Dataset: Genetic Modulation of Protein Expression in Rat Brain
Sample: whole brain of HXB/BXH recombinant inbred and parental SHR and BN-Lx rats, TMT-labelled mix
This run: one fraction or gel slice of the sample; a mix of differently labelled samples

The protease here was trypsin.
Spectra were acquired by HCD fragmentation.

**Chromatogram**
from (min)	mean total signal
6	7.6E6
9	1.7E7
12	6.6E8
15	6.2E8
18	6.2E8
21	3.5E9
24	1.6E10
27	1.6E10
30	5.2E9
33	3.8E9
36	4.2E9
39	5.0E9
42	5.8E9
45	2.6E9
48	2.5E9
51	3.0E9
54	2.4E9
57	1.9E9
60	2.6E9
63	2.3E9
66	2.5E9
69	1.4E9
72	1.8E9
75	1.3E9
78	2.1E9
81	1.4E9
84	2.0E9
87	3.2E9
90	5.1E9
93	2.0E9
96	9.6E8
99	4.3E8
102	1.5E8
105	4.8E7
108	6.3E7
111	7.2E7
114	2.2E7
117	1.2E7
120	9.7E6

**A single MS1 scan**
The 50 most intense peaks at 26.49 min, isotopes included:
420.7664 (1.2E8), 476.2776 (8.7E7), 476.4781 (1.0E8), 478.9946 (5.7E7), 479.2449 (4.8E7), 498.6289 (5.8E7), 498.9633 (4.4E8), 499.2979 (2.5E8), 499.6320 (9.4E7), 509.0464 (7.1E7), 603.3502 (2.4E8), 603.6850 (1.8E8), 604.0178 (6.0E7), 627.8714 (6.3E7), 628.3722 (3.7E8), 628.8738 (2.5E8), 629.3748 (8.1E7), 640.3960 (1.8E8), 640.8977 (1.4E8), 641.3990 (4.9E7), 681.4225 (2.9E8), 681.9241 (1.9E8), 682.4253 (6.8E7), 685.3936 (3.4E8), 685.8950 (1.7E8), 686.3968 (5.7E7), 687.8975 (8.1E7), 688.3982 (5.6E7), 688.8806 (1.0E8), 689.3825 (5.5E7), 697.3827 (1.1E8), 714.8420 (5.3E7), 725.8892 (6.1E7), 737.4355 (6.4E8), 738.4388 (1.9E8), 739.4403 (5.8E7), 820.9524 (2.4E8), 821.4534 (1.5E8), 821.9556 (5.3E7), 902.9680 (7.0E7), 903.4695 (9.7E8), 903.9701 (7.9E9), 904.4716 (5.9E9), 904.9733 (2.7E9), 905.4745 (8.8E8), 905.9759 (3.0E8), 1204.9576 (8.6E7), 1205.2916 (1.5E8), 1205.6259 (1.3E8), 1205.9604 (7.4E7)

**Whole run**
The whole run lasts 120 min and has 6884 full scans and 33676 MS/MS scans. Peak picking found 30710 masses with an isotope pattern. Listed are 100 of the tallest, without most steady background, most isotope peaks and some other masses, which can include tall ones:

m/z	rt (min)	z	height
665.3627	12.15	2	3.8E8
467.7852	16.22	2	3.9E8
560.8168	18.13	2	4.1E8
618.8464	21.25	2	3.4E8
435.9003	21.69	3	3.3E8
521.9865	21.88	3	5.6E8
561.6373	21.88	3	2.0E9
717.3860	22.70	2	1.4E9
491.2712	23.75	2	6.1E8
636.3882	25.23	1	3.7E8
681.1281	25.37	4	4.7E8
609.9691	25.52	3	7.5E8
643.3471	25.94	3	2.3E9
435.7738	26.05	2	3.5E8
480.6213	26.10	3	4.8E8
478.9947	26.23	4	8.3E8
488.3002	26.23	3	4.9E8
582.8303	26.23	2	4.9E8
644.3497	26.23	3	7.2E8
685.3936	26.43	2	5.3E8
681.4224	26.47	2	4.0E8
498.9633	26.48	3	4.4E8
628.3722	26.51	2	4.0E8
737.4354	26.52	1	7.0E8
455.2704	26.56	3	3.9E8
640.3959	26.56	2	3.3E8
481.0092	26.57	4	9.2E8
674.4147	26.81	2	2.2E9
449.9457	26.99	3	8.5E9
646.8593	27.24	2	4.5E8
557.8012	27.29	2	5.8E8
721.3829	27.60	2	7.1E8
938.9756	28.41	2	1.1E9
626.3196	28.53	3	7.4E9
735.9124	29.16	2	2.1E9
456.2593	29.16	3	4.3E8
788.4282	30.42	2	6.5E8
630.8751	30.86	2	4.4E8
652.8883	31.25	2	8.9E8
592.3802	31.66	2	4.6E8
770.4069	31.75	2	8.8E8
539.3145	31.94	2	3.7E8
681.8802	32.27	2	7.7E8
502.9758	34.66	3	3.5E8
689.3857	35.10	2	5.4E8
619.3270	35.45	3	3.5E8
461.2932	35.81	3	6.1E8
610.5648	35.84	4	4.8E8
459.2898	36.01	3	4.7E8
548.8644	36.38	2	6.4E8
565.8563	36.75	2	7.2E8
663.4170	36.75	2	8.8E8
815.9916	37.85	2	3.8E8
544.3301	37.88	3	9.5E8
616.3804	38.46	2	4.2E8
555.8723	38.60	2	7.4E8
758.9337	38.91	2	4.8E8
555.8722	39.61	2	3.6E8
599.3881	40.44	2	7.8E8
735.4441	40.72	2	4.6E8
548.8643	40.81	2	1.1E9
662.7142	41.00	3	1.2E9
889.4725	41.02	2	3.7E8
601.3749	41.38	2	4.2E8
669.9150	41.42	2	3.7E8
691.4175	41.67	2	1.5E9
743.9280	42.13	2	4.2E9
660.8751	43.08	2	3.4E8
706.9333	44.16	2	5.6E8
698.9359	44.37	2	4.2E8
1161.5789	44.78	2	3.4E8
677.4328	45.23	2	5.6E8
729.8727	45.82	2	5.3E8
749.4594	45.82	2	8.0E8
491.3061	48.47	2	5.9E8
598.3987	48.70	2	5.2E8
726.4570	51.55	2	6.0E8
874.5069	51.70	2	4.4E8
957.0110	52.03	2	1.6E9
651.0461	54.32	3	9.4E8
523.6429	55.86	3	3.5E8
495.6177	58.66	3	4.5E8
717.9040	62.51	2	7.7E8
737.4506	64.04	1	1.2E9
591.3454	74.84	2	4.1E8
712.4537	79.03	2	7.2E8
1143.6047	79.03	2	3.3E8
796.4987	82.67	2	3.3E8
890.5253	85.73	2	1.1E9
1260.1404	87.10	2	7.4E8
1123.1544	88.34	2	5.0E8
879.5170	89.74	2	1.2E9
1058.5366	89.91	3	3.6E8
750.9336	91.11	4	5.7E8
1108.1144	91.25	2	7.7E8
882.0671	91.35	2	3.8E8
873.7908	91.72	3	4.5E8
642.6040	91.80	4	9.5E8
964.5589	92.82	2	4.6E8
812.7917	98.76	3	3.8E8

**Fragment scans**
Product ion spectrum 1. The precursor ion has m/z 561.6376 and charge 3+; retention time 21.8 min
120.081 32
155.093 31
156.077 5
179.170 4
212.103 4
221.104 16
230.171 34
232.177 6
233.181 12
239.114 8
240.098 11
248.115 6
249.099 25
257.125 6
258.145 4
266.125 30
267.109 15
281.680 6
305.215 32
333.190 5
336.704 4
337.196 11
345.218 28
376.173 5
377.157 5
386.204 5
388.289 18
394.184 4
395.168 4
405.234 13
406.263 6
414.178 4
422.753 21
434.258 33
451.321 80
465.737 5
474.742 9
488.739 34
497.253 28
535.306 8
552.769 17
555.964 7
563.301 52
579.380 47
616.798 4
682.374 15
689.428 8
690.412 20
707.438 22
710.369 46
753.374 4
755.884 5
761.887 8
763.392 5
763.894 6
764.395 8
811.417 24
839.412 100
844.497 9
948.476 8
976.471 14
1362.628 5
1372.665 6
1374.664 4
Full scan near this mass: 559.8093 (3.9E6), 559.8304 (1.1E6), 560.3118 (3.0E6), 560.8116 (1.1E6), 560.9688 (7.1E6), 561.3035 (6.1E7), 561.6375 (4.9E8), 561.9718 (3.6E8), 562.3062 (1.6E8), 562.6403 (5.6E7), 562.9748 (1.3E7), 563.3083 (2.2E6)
Interpretation: [TMTpro]-EEFEHQQK[TMTpro] (prob. 99%)
Peak identities:
120.081,Imm-F
239.114,int EH-CO
249.099,int EH-H2O
257.125,int QQ
266.125,int HQ
267.109,int EH
281.680,y2-NH3++
305.215,cleaved tag
377.157,int EHQ-H2O
394.184,int HQQ
395.168,int EHQ
406.263,a1
414.178,int FEH
422.753,y4++
434.258,b1
451.321,y1
488.739,b5++
535.306,a2
552.769,b6++
555.964,precursor-NH3+++
563.301,b2
579.380,y2
616.798,b7++
682.374,a3
689.428,y3-H2O
690.412,y3-NH3
707.438,y3
710.369,b3
811.417,a4
839.412,b4
844.497,y4
948.476,a5
976.471,b5

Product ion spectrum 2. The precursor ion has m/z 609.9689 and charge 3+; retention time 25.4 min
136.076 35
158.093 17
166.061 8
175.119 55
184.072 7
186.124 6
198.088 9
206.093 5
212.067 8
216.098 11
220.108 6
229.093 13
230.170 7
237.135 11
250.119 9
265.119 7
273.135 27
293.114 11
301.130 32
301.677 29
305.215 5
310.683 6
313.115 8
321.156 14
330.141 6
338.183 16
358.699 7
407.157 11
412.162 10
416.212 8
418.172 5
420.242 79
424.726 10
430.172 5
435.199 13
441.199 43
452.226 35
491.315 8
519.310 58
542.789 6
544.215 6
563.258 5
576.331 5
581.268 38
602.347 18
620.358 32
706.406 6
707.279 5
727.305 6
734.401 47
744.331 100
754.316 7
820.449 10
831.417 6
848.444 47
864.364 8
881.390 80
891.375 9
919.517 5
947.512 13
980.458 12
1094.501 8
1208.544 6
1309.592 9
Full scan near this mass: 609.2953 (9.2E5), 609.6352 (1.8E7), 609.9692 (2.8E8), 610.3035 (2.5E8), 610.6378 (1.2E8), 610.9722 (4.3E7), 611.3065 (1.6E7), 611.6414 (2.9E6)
Interpretation: [TMTpro]-DVTNNVHYENYR (prob. 99%)
Peak identities:
136.076,Imm-Y
158.093,y1-NH3
175.119,y1
198.088,int TN-H2O
216.098,int TN
229.093,int NN
237.135,int VH
265.119,int YE-CO
273.135,int HY-CO
293.114,int YE
301.130,int HY
305.215,cleaved tag
321.156,y2-NH3
330.141,int TNN
338.183,y2
407.157,int YEN
412.162,int HYE-H2O
420.242,b1
430.172,int HYE
435.199,y3-NH3
441.199,y6++
452.226,y3
491.315,a2
519.310,b2
542.789,b7++
544.215,int HYEN
563.258,y4-H2O
581.268,y4
602.347,b3-H2O
620.358,b3
706.406,a4
727.305,y5-NH3
734.401,b4
744.331,y5
820.449,a5
831.417,b5-NH3
848.444,b5
864.364,y6-NH3
881.390,y6
919.517,a6
947.512,b6
980.458,y7
1094.501,y8
1208.544,y9
1309.592,y10

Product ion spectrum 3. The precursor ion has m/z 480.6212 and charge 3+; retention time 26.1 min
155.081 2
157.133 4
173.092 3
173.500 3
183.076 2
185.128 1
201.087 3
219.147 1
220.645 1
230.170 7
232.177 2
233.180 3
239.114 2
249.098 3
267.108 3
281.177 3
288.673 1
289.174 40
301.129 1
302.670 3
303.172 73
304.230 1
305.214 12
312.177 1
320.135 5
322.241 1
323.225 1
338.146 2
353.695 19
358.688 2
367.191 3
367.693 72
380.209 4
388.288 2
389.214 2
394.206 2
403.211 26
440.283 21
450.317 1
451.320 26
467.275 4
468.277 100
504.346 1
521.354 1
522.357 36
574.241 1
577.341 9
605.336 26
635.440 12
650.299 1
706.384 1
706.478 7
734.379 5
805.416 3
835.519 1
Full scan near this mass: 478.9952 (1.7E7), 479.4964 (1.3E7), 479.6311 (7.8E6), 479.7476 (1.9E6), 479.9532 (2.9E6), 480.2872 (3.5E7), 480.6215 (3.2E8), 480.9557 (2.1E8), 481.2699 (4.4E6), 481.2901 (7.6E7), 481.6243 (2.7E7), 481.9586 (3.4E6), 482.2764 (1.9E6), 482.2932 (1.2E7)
Interpretation: [TMTpro]-YHEALAK[TMTpro] (prob. 99%)
Peak identities:
157.133,int AL-CO
173.092,int EA-CO
183.076,int EA-H2O
185.128,int AL
201.087,int EA
239.114,int HE-CO
249.098,int HE-H2O
267.108,int HE
303.172,b2++
305.214,cleaved tag
320.135,int HEA-H2O
338.146,int HEA
358.688,b3-H2O++
367.693,b3++
394.206,b4-H2O++
403.211,b4++
440.283,a1
451.320,y1
468.277,b1
504.346,y2-H2O
522.357,y2
577.341,a2
605.336,b2
635.440,y3
706.384,a3
706.478,y4
734.379,b3
805.416,b4
835.519,y5

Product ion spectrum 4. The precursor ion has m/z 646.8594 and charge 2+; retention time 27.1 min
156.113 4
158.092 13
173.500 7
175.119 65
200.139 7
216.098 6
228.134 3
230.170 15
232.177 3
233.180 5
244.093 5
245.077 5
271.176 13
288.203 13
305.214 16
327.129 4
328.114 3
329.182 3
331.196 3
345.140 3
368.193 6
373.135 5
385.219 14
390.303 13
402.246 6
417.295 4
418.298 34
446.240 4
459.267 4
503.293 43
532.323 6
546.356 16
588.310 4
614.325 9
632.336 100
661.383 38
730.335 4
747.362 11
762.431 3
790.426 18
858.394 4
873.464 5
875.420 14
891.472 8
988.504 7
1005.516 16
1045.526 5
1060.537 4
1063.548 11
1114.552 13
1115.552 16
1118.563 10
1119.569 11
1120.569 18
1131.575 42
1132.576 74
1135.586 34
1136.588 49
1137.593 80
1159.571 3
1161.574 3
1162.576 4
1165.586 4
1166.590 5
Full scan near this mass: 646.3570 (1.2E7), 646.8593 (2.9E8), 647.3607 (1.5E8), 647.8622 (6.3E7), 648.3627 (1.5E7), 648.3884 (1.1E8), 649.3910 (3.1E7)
Interpretation: [TMTpro]-LQDETNLR (prob. 99%)
Peak identities:
158.092,y1-NH3
175.119,y1
200.139,int NL-CO
216.098,int TN
228.134,int NL
244.093,int QD
245.077,int DE
271.176,y2-NH3
288.203,y2
305.214,cleaved tag
327.129,int ETN-H2O
329.182,int TNL
345.140,int ETN
373.135,int QDE
385.219,y3-NH3
390.303,a1
402.246,y3
418.298,b1
503.293,y4
546.356,b2
614.325,y5-H2O
632.336,y5
661.383,b3
730.335,y6-NH3
747.362,y6
762.431,a4
790.426,b4
858.394,y7-NH3
873.464,b5-H2O
875.420,y7
891.472,b5
1005.516,b6

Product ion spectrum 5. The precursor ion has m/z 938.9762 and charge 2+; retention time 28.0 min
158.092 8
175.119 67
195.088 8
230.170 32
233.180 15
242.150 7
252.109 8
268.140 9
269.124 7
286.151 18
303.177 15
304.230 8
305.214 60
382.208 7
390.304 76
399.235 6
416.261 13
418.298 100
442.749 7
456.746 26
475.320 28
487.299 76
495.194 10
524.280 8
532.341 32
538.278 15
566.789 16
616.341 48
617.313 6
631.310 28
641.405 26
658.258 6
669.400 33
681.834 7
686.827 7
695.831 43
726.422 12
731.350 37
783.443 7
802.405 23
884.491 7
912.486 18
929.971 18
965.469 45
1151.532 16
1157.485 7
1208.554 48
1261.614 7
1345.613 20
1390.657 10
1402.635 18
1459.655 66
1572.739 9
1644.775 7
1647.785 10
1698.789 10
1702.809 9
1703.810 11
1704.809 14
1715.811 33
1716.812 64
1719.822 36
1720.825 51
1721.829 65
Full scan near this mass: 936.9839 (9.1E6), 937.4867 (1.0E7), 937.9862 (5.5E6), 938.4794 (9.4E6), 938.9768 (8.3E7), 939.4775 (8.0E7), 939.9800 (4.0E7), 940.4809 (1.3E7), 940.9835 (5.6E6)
Interpretation: [TMTpro]-IGGHGGEYGEEALQR (prob. 99%)
Peak identities:
158.092,y1-NH3
175.119,y1
195.088,int GH
242.150,int LQ
252.109,int GGH
286.151,y2-NH3
303.177,y2
305.214,cleaved tag
390.304,a1
399.235,y3-NH3
416.261,y3
418.298,b1
456.746,b7++
475.320,b2
487.299,y4
532.341,b3
538.278,b8++
566.789,b9++
616.341,y5
631.310,b10++
641.405,a4
669.400,b4
686.827,b11-H2O++
695.831,b11++
726.422,b5
731.350,b12++
783.443,b6
802.405,y7
884.491,a7
912.486,b7
929.971,precursor-H2O++
965.469,y8
1151.532,y10
1208.554,y11
1261.614,b10
1345.613,y12
1390.657,b11
1402.635,y13
1459.655,y14

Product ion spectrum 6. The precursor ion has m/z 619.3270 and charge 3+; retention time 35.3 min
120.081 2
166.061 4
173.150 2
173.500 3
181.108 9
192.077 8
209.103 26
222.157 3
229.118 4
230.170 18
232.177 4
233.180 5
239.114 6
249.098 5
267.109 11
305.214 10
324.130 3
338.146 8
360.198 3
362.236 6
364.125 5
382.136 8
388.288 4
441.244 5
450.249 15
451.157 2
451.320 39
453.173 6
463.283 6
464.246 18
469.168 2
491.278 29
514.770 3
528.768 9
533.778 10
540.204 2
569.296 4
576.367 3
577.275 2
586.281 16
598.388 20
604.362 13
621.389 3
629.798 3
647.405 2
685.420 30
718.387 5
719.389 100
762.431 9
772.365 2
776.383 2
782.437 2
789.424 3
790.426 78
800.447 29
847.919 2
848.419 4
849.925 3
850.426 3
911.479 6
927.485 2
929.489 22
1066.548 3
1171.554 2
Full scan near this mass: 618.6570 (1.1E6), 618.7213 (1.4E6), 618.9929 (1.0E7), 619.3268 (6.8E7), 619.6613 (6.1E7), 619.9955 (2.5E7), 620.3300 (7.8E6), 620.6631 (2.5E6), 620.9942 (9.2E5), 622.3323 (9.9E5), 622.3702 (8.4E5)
Interpretation: [TMTpro]-GEIDAHEDSFK[TMTpro] (prob. 99%)
Peak identities:
120.081,Imm-F
181.108,int AH-CO
209.103,int AH
229.118,int ID
239.114,int HE-CO
249.098,int HE-H2O
267.109,int HE
305.214,cleaved tag
324.130,int DAH
338.146,int AHE
362.236,b1
364.125,int HED-H2O
382.136,int HED
451.320,y1
453.173,int DAHE
463.283,a2
464.246,b6++
469.168,int HEDS
491.278,b2
528.768,b7++
533.778,y6++
569.296,y7++
576.367,a3
577.275,b8-H2O++
586.281,b8++
598.388,y2
604.362,b3
629.798,b9++
685.420,y3
719.389,b4
762.431,a5
782.437,y4-H2O
790.426,b5
800.447,y4
911.479,y5-H2O
927.485,b6
929.489,y5
1066.548,y6
1171.554,b8

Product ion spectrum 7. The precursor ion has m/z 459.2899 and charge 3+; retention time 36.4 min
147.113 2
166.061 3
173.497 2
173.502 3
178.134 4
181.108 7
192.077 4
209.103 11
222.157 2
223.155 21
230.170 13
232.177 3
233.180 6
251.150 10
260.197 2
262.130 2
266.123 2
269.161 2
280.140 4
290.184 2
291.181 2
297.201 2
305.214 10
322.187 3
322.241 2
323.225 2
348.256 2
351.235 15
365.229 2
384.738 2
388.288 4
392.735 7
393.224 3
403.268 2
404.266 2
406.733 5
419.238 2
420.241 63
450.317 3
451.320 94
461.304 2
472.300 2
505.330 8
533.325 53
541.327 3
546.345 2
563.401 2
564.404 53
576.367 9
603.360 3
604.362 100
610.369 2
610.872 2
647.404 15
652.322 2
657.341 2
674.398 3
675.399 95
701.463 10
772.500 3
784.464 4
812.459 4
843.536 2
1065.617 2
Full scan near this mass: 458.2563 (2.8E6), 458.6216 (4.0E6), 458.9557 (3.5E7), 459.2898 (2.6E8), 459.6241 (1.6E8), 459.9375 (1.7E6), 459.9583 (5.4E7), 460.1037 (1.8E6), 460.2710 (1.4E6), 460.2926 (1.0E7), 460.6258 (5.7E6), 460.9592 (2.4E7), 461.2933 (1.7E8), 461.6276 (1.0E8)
Interpretation: [TMTpro]-DIAAHIK[TMTpro] (prob. 99%)
Peak identities:
181.108,int AH-CO
209.103,int AH
223.155,int HI-CO
251.150,int HI
280.140,int AAH
305.214,cleaved tag
322.187,int AHI
351.235,y3++
393.224,int IAAH
406.733,b5++
420.241,b1
451.320,y1
505.330,a2
533.325,b2
564.404,y2
576.367,a3
604.362,b3
647.404,a4
675.399,b4
701.463,y3
772.500,y4
784.464,a5
812.459,b5
843.536,y5

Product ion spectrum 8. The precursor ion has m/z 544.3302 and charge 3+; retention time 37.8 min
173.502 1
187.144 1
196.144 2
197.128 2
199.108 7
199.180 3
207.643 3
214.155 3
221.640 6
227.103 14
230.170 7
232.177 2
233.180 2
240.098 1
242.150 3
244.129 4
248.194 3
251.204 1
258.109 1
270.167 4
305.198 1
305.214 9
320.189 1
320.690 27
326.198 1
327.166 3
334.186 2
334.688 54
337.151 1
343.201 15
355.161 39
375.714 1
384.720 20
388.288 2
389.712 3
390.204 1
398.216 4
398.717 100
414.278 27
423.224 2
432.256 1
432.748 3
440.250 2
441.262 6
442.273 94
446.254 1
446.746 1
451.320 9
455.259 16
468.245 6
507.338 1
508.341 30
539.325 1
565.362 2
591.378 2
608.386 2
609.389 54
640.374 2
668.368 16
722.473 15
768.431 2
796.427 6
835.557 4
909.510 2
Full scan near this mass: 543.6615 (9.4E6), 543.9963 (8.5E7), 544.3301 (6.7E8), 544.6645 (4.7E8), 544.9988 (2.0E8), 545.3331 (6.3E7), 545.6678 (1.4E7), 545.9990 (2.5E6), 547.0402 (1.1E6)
Interpretation: [TMTpro]-HPQELLASK[TMTpro] (prob. 95%)
Peak identities:
221.640,b1++
240.098,int QE-H2O
258.109,int QE
270.167,b2++
305.198,y3++
305.214,cleaved tag
337.151,int PQE-H2O
355.161,int PQE
389.712,b4-H2O++
390.204,b4-NH3++
398.717,b4++
414.278,a1
442.273,b1
446.254,b5-H2O++
446.746,b5-NH3++
451.320,y1
455.259,b5++
468.245,int PQEL
539.325,b2
591.378,y3-H2O
609.389,y3
722.473,y4
768.431,a4
796.427,b4
835.557,y5
909.510,b5

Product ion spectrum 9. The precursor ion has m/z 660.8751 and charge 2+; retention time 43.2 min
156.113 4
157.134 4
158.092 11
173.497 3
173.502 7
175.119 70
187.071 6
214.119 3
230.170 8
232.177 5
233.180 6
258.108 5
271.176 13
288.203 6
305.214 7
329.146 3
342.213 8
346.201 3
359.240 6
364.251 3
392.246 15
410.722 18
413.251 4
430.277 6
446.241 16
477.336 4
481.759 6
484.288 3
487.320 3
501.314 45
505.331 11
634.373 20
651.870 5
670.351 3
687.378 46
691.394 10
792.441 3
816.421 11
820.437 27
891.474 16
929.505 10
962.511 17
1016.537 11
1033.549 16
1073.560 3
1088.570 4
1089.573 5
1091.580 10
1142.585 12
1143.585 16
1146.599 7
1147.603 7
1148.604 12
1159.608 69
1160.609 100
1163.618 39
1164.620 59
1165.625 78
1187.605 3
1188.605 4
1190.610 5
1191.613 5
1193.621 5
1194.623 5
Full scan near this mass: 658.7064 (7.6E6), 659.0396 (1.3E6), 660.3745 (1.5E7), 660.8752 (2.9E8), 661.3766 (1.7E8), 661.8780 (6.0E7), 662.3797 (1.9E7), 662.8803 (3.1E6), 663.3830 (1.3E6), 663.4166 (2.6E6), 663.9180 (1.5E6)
Interpretation: [TMTpro]-SLEGEAAALR (prob. 99%)
Peak identities:
158.092,y1-NH3
175.119,y1
187.071,int EG
214.119,int AAA
258.108,int GEA
271.176,y2-NH3
288.203,y2
305.214,cleaved tag
329.146,int GEAA
342.213,y3-NH3
359.240,y3
364.251,a1
392.246,b1
413.251,y4-NH3
430.277,y4
477.336,a2
484.288,y5-NH3
487.320,b2-H2O
501.314,y5
505.331,b2
634.373,b3
651.870,precursor-H2O++
670.351,y7-NH3
687.378,y7
691.394,b4
792.441,a5
816.421,y8
820.437,b5
891.474,b6
929.505,y9
962.511,b7
1033.549,b8

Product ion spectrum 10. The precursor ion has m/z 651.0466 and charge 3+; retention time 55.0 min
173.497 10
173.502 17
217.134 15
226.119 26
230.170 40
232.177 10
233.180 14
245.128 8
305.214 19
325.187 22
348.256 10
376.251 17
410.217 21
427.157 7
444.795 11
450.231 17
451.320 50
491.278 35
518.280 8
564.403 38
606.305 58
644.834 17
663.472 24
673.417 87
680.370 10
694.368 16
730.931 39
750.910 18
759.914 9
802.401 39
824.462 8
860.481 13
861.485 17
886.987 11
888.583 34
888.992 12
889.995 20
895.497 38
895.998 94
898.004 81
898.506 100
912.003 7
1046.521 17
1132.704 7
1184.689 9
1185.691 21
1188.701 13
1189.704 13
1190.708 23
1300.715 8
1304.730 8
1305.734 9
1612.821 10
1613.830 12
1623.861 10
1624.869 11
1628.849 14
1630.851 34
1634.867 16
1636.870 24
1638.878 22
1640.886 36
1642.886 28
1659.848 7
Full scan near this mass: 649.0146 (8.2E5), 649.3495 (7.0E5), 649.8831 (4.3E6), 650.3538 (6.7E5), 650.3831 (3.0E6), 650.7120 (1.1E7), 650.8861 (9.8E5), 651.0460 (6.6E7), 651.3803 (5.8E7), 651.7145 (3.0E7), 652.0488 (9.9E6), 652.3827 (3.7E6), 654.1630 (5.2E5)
Interpretation: [TMTpro]-ADDGRPFPQVIK[TMTpro] (prob. 99%)
Peak identities:
305.214,cleaved tag
325.187,int PQV
348.256,a1
376.251,b1
410.217,b5++
444.795,y5++
450.231,b6-NH3++
451.320,y1
491.278,b2
564.403,y2
606.305,b3
644.834,b9++
663.472,y3
673.417,y9++
694.368,b10++
730.931,y10++
750.910,b11++
802.401,b5-NH3
888.583,y5
1046.521,b7-NH3
1132.704,y7

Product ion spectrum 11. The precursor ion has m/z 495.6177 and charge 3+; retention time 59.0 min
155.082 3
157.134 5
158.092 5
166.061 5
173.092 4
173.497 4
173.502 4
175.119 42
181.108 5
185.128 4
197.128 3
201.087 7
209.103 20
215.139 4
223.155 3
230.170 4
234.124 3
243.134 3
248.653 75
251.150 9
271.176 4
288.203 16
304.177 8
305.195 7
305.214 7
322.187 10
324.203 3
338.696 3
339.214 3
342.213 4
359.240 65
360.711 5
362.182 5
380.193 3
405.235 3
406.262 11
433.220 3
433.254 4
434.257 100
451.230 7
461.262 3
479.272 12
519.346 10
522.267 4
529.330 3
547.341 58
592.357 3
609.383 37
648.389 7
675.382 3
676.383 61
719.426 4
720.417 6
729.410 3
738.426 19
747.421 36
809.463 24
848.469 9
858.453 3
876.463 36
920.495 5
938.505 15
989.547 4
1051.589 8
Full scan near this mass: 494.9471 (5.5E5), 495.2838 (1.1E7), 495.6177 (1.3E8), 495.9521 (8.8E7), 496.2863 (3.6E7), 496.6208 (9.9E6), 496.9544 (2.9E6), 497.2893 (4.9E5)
Interpretation: [TMTpro]-EIEAEIHALR (prob. 99%)
Peak identities:
157.134,int AL-CO
158.092,y1-NH3
173.092,int EA-CO
175.119,y1
181.108,int HA-CO
185.128,int AL
201.087,int EA
209.103,int HA
215.139,int IE-CO
223.155,int IH-CO
243.134,int IE
248.653,y4++
251.150,int IH
271.176,y2-NH3
288.203,y2
305.195,y5++
305.214,cleaved tag
322.187,int IHA
342.213,y3-NH3
359.240,y3
360.711,y6-H2O++
362.182,int EIH-H2O
380.193,int EIH
405.235,y7++
406.262,a1
434.257,b1
451.230,int AEIH
479.272,y4-NH3
519.346,a2
529.330,b2-H2O
547.341,b2
592.357,y5-NH3
609.383,y5
648.389,a3
676.383,b3
719.426,a4
720.417,y6-H2O
729.410,b4-H2O
738.426,y6
747.421,b4
809.463,y7
848.469,a5
858.453,b5-H2O
876.463,b5
920.495,y8-H2O
938.505,y8
989.547,b6
1051.589,y9

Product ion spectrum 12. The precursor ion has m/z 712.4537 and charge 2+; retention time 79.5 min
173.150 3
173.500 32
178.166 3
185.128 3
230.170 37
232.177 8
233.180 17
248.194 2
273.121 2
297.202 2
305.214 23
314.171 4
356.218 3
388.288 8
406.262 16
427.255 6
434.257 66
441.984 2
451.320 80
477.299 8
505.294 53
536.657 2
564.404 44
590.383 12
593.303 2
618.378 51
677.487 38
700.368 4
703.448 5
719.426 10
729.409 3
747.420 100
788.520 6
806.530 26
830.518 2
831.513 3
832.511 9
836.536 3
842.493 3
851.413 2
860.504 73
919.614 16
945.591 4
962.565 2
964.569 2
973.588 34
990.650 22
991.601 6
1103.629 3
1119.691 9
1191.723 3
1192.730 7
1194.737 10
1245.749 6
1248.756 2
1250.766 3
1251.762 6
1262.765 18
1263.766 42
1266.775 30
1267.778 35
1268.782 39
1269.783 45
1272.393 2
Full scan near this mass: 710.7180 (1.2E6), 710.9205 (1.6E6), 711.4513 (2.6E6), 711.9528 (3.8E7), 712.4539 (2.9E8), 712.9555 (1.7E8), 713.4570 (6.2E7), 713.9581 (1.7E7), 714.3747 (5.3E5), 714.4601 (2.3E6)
Interpretation: [TMTpro]-EALELIK[TMTpro] (prob. 65%); [TMTpro]-EALELLK[TMTpro] (prob. 25%); [TMTpro]-EAIEILK[TMTpro] (prob. 5%); [TMTpro]-EAIELIK[TMTpro] (prob. 5%)
These differ only by I and L, which have the same mass.
Peak identities, assuming the first:
185.128,int AL
305.214,cleaved tag
314.171,int ALE
356.218,int LEL
406.262,a1
427.255,int ALEL
434.257,b1
451.320,y1
477.299,a2
505.294,b2
564.404,y2
590.383,a3
618.378,b3
677.487,y3
703.448,precursor-H2O++
719.426,a4
729.409,b4-H2O
747.420,b4
788.520,y4-H2O
806.530,y4
832.511,a5
842.493,b5-H2O
860.504,b5
919.614,y5
945.591,a6
973.588,b6
990.650,y6

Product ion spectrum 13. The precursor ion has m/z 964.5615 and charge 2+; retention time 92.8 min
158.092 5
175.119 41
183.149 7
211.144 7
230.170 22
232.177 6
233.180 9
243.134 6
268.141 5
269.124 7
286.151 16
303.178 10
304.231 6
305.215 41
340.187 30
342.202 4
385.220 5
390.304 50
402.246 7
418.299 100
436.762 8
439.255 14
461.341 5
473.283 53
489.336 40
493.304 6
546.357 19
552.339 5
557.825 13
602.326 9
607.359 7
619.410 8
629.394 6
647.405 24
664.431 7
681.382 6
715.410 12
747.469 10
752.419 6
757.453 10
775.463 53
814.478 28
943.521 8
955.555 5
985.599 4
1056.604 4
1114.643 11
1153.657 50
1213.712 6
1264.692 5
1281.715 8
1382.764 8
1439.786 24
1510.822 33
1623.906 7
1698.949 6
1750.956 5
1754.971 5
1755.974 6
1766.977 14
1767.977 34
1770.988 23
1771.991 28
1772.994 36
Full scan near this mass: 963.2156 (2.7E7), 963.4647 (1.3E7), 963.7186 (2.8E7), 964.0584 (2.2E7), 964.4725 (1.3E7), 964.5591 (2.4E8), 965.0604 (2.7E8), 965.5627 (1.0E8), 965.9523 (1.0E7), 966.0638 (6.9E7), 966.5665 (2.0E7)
Interpretation: [TMTpro]-LAGTQPLEVLEAVQR (prob. 99%)
Peak identities:
158.092,y1-NH3
175.119,y1
183.149,int PL-CO
211.144,int PL
243.134,int LE
286.151,y2-NH3
303.178,y2
305.215,cleaved tag
340.187,int PLE
342.202,int LEV
385.220,y3-NH3
390.304,a1
402.246,y3
418.299,b1
439.255,int PLEV
461.341,a2
473.283,y4
489.336,b2
546.357,b3
552.339,int PLEVL
602.326,y5
619.410,a4
629.394,b4-H2O
647.405,b4
681.382,int PLEVLE
715.410,y6
747.469,a5
757.453,b5-H2O
775.463,b5
814.478,y7
943.521,y8
955.555,precursor-H2O++
985.599,b7
1056.604,y9
1114.643,b8
1153.657,y10
1213.712,b9
1264.692,y11-NH3
1281.715,y11
1382.764,y12
1439.786,y13
1510.822,y14

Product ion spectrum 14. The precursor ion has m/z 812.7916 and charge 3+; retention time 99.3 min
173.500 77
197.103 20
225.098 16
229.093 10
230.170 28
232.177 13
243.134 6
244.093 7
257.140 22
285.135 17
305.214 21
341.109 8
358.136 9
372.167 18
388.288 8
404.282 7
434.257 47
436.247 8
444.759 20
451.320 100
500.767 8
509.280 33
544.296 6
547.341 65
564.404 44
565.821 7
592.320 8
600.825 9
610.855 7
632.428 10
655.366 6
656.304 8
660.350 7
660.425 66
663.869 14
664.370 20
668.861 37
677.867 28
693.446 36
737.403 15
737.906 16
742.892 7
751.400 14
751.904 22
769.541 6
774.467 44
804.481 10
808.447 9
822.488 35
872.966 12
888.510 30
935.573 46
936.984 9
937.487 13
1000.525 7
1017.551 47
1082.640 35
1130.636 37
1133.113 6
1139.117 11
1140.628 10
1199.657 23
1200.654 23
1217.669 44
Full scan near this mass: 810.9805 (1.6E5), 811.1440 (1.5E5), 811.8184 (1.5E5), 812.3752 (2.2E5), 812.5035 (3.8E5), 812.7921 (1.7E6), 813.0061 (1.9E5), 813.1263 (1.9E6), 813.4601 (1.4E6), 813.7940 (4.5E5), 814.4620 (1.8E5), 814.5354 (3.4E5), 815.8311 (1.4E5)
Interpretation: [TMTpro]-ELINNELSHFLEEIK[TMTpro] (prob. 99%)
Peak identities:
197.103,int SH-CO
225.098,int SH
229.093,int NN
243.134,int EL
244.093,int NE
257.140,int HF-CO
285.135,int HF
305.214,cleaved tag
358.136,int NNE
372.167,int SHF
434.257,b1
451.320,y1
547.341,b2
564.404,y2
632.428,a3
660.425,b3
668.861,b9-H2O++
677.867,b9++
693.446,y3
742.892,b10-NH3++
751.400,b10++
751.904,b10++ isotope
774.467,b4
804.481,y4-H2O
822.488,y4
888.510,b5
935.573,y5
936.984,b13++
937.487,b13++ isotope
1000.525,b6-NH3
1017.551,b6
1082.640,y6
1130.636,b7
1199.657,b8-H2O
1200.654,b8-H2O isotope
1217.669,b8

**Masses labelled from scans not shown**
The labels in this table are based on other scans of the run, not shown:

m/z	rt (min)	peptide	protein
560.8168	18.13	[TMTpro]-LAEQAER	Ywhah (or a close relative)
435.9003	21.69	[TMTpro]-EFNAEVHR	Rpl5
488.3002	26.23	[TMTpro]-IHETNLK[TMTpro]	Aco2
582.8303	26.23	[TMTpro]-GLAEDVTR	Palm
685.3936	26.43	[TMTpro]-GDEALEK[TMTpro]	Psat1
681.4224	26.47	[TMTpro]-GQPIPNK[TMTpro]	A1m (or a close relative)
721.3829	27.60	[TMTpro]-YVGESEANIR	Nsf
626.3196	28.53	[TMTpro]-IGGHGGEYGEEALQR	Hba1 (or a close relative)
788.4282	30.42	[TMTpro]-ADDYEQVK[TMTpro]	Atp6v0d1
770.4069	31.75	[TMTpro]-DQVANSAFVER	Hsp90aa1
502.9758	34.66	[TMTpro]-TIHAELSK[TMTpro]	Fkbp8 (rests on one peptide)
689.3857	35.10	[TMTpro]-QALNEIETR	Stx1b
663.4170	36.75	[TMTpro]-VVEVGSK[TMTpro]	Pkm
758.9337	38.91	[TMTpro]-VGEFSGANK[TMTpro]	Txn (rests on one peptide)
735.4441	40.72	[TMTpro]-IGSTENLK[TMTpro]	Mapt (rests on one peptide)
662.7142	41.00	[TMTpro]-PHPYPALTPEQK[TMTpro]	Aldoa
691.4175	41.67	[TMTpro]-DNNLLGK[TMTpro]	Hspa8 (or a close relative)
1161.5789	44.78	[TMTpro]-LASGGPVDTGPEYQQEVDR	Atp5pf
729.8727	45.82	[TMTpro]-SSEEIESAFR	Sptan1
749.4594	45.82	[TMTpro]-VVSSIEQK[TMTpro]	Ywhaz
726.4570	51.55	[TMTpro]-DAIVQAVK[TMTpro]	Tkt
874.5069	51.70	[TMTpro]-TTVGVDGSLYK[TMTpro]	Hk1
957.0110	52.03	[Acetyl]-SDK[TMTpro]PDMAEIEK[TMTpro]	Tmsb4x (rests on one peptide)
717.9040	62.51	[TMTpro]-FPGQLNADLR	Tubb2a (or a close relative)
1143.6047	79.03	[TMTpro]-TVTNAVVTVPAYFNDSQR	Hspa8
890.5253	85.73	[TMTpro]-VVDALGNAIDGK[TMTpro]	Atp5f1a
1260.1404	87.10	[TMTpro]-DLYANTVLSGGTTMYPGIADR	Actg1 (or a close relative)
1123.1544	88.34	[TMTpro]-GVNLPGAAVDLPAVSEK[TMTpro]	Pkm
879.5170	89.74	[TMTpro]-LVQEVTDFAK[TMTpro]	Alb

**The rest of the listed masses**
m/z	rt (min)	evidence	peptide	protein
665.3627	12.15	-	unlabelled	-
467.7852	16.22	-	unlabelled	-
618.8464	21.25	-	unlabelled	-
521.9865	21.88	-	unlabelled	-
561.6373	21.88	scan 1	[TMTpro]-EEFEHQQK[TMTpro]	Hspa8
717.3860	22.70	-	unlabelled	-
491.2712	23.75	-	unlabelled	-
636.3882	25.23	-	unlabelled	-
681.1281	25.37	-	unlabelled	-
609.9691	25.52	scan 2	[TMTpro]-DVTNNVHYENYR	Septin7
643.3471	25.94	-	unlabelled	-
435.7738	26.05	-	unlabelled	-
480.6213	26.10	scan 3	[TMTpro]-YHEALAK[TMTpro]	Sod2
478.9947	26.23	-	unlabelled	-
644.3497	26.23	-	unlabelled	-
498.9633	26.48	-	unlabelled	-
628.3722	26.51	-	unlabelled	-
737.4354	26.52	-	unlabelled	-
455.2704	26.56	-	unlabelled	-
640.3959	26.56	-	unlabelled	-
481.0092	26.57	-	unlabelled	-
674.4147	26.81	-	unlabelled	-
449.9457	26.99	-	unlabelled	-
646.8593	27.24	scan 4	[TMTpro]-LQDETNLR	Gfap
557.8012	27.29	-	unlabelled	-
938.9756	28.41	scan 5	[TMTpro]-IGGHGGEYGEEALQR	Hba1 (or a close relative)
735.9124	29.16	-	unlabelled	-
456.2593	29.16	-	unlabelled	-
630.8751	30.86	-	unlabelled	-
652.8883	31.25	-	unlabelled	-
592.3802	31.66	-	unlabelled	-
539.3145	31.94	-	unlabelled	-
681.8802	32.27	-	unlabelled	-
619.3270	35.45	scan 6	[TMTpro]-GEIDAHEDSFK[TMTpro]	Sptan1
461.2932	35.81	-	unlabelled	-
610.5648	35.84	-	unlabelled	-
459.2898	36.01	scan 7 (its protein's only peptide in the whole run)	[TMTpro]-DIAAHIK[TMTpro]	Dynll1 (rests on one peptide)
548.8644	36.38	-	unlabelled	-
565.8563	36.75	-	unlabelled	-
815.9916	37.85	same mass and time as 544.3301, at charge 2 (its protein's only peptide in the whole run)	[TMTpro]-HPQELLASK[TMTpro]	Ces2j (rests on one peptide)
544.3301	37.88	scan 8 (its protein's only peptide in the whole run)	[TMTpro]-HPQELLASK[TMTpro]	Ces2j (rests on one peptide)
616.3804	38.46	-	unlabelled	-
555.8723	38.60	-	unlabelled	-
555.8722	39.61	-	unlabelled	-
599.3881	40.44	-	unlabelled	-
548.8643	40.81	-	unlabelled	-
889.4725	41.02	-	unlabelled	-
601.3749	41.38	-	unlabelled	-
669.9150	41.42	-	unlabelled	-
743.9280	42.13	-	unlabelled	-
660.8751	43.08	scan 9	[TMTpro]-SLEGEAAALR	a variant or close relative of Nefh
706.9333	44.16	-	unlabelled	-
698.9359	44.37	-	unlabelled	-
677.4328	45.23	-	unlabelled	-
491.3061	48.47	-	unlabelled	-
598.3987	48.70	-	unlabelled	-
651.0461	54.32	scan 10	[TMTpro]-ADDGRPFPQVIK[TMTpro]	Aldoa
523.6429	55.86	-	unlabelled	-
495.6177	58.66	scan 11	[TMTpro]-EIEAEIHALR	Nefm
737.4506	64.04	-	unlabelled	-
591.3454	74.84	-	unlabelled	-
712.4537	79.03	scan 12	[TMTpro]-EALELIK[TMTpro] (I or L uncertain)	C3 (or a close relative)
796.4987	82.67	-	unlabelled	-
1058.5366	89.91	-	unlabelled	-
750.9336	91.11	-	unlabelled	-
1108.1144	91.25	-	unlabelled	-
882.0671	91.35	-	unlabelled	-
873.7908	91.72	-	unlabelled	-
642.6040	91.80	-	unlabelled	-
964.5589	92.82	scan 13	[TMTpro]-LAGTQPLEVLEAVQR	Uba1
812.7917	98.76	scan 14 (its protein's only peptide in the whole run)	[TMTpro]-ELINNELSHFLEEIK[TMTpro]	S100b (rests on one peptide)

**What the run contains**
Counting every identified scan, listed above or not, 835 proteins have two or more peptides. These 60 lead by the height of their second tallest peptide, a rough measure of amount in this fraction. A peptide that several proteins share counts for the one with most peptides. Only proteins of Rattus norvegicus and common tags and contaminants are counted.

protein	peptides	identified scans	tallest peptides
Heat shock cognate 71 kDa protein (Hspa8, P63018)	8	88	2.0E9 1.5E9 3.5E8
Fructose-bisphosphate aldolase A (Aldoa, P05065)	6	35	1.2E9 9.4E8 1.1E8
Pyruvate kinase PKM (Pkm, P11980)	8	20	3.8E9 8.8E8 5.0E8
Tubulin beta-2A chain (Tubb2a, P85108) (or a close relative)	9	35	1.6E9 7.7E8 1.2E7
Actin, cytoplasmic 2 (Actg1, P63259)	8	187	7.9E9 7.4E8 5.2E8
Spectrin alpha chain, non-erythrocytic 1 (Sptan1, P16086)	20	81	5.3E8 3.5E8 3.4E8
Syntaxin-1B (Stx1b, P61265)	4	40	5.4E8 3.3E8 1.5E8
Sodium/potassium-transporting ATPase subunit alpha-3 (Atp1a3, P06687)	8	36	3.8E8 3.2E8 3.1E8
Clathrin heavy chain 1 (Cltc, P11442)	11	29	6.3E8 2.8E8 7.3E7
Aconitate hydratase, mitochondrial (Aco2, Q9ER34)	3	8	4.9E8 2.5E8 2.3E8
Neurofilament medium polypeptide (Nefm, P12839)	10	55	4.5E8 2.4E8 1.2E8
Hemoglobin subunit alpha-1/2 (Hba1, P01946)	6	91	7.4E9 2.3E8 8.8E6
Glial fibrillary acidic protein (Gfap, P47819)	7	38	4.5E8 2.3E8 3.8E7
Myosin-10 (Myh10, Q9JLT0)	10	25	3.3E8 2.1E8 9.4E7
Glyceraldehyde-3-phosphate dehydrogenase (Gapdh, P04797)	5	35	2.7E8 2.0E8 1.1E8
Heat shock protein HSP 90-alpha (Hsp90aa1, P82995)	8	39	8.8E8 1.9E8 2.6E7
ATP synthase F(1) complex catalytic subunit beta, mitochondrial (Atp5f1b, P10719)	5	32	2.4E8 1.9E8 1.6E7
14-3-3 protein zeta/delta (Ywhaz, P63102)	3	22	8.0E8 1.5E8 3.4E7
Dihydropyrimidinase-related protein 2 (Dpysl2, P47942)	5	17	1.8E8 1.5E8 1.3E7
Myelin-oligodendrocyte glycoprotein (Mog, Q63345)	4	15	1.7E8 1.5E8 7.9E7
V-type proton ATPase subunit E 1 (Atp6v1e1, Q6PCU2)	3	15	1.8E8 1.5E8 5.6E6
Superoxide dismutase [Mn], mitochondrial (Sod2, P07895)	4	13	4.8E8 1.4E8 1.4E8
Microtubule-associated protein 1A (Map1a, P34926)	10	25	1.8E8 1.3E8 2.5E7
Synapsin-1 (Syn1, P09951)	7	22	3.1E9 1.1E8 8.8E7
Serotransferrin (Tf, P12346)	4	21	1.4E8 1.1E8 8.5E7
ATP synthase F(1) complex subunit alpha, mitochondrial (Atp5f1a, P15999)	4	19	1.1E9 1.1E8 6.3E6
Superoxide dismutase [Cu-Zn] (Sod1, P07632)	2	10	1.5E8 1.1E8
Ubiquitin carboxyl-terminal hydrolase isozyme L1 (Uchl1, Q00981)	3	25	1.8E8 1.0E8 5.8E6
Neurofilament heavy polypeptide (Nefh, P16884)	5	17	3.4E8 1.0E8 5.3E7
Flavin reductase (NADPH) (Blvrb, A0A8I5ZUN1)	5	14	1.3E8 9.6E7 2.8E6
Spectrin beta chain (Sptbn1, A6JQC5)	20	62	1.4E8 9.5E7 7.6E7
Syntaxin-binding protein 1 (Stxbp1, P61765)	6	12	1.3E8 9.5E7 2.4E7
ATP-dependent 6-phosphofructokinase, muscle type (Pfkm, P47858)	5	26	1.4E8 8.6E7 4.7E7
Tubulin alpha-1A chain (Tuba1a, P68370) (or a close relative)	6	25	1.4E8 8.5E7 6.4E7
Ubiquitin-like modifier-activating enzyme 1 (Uba1, Q5U300)	3	10	4.6E8 8.4E7 5.7E7
Excitatory amino acid transporter 2 (Slc1a2, P31596)	3	17	2.5E8 7.7E7 9.0E6
Gamma-enolase (Eno2, P07323)	2	6	2.4E8 7.4E7
Secernin-1 (Scrn1, Q6AY84)	3	8	8.3E7 7.2E7 2.7E7
V-type proton ATPase subunit C 1 (Atp6v1c1, Q5FVI6)	4	10	1.3E8 7.0E7 1.7E7
Elongation factor 1-gamma (Eef1g, Q68FR6)	4	19	1.1E8 6.9E7 6.7E7
Brain acid soluble protein 1 (Basp1, Q05175)	4	6	2.0E8 6.8E7 1.9E7
Vimentin (Vim, P31000)	3	23	1.2E8 6.7E7 6.9E6
Prelamin-A/C (Lmna, P48679)	3	9	1.1E8 6.7E7 1.4E7
Heterogeneous nuclear ribonucleoprotein M (Hnrnpm, Q62826)	6	15	7.2E7 6.6E7 3.1E7
Microtubule-associated protein 6 (Map6, Q63560)	6	15	1.4E8 6.4E7 1.2E7
Plasma membrane calcium-transporting ATPase 1 (Atp2b1, P11505)	3	7	1.9E8 6.2E7 1.9E6
Large ribosomal subunit protein eL6 (Rpl6, P21533)	3	12	8.7E7 6.1E7 4.7E7
Ankyrin 2 (Ank2, A0A0G2KAS9)	12	42	6.1E7 6.0E7 4.3E7
ATP-dependent 6-phosphofructokinase, platelet type (Pfkp, P47860)	4	12	3.1E8 5.7E7 2.3E6
T-complex protein 1 subunit alpha (Tcp1, P28480)	3	12	6.0E7 5.7E7 7.5E6
Contactin-1 (Cntn1, Q63198)	6	14	5.7E7 5.6E7 2.3E7
Heat shock 70 kDa protein 4L (Hspa4l, F7F2F3)	5	11	8.3E7 5.5E7 1.7E7
Transcription intermediary factor 1-beta (Trim28, O08629)	2	3	5.8E7 5.5E7
Spectrin beta chain, non-erythrocytic 2 (Sptbn2, Q9QWN8)	7	19	1.2E8 5.4E7 1.4E7
Hemoglobin subunit beta-1 (Hbb, P02091)	7	24	8.1E7 5.3E7 4.4E7
Pyruvate carboxylase, mitochondrial (Pc, P52873)	6	20	1.2E8 5.3E7 1.8E7
Tubulin alpha-4A chain (Tuba4a, Q5XIF6)	2	8	3.2E8 5.2E7
Drebrin (Dbn1, Q07266)	2	17	1.2E8 5.1E7
Succinyl-CoA:3-ketoacid coenzyme A transferase 1, mitochondrial (Oxct1, B2GV06)	2	7	1.2E8 5.0E7
Microtubule-associated protein 2 (Map2, P15146)	9	29	6.3E7 4.8E7 4.5E7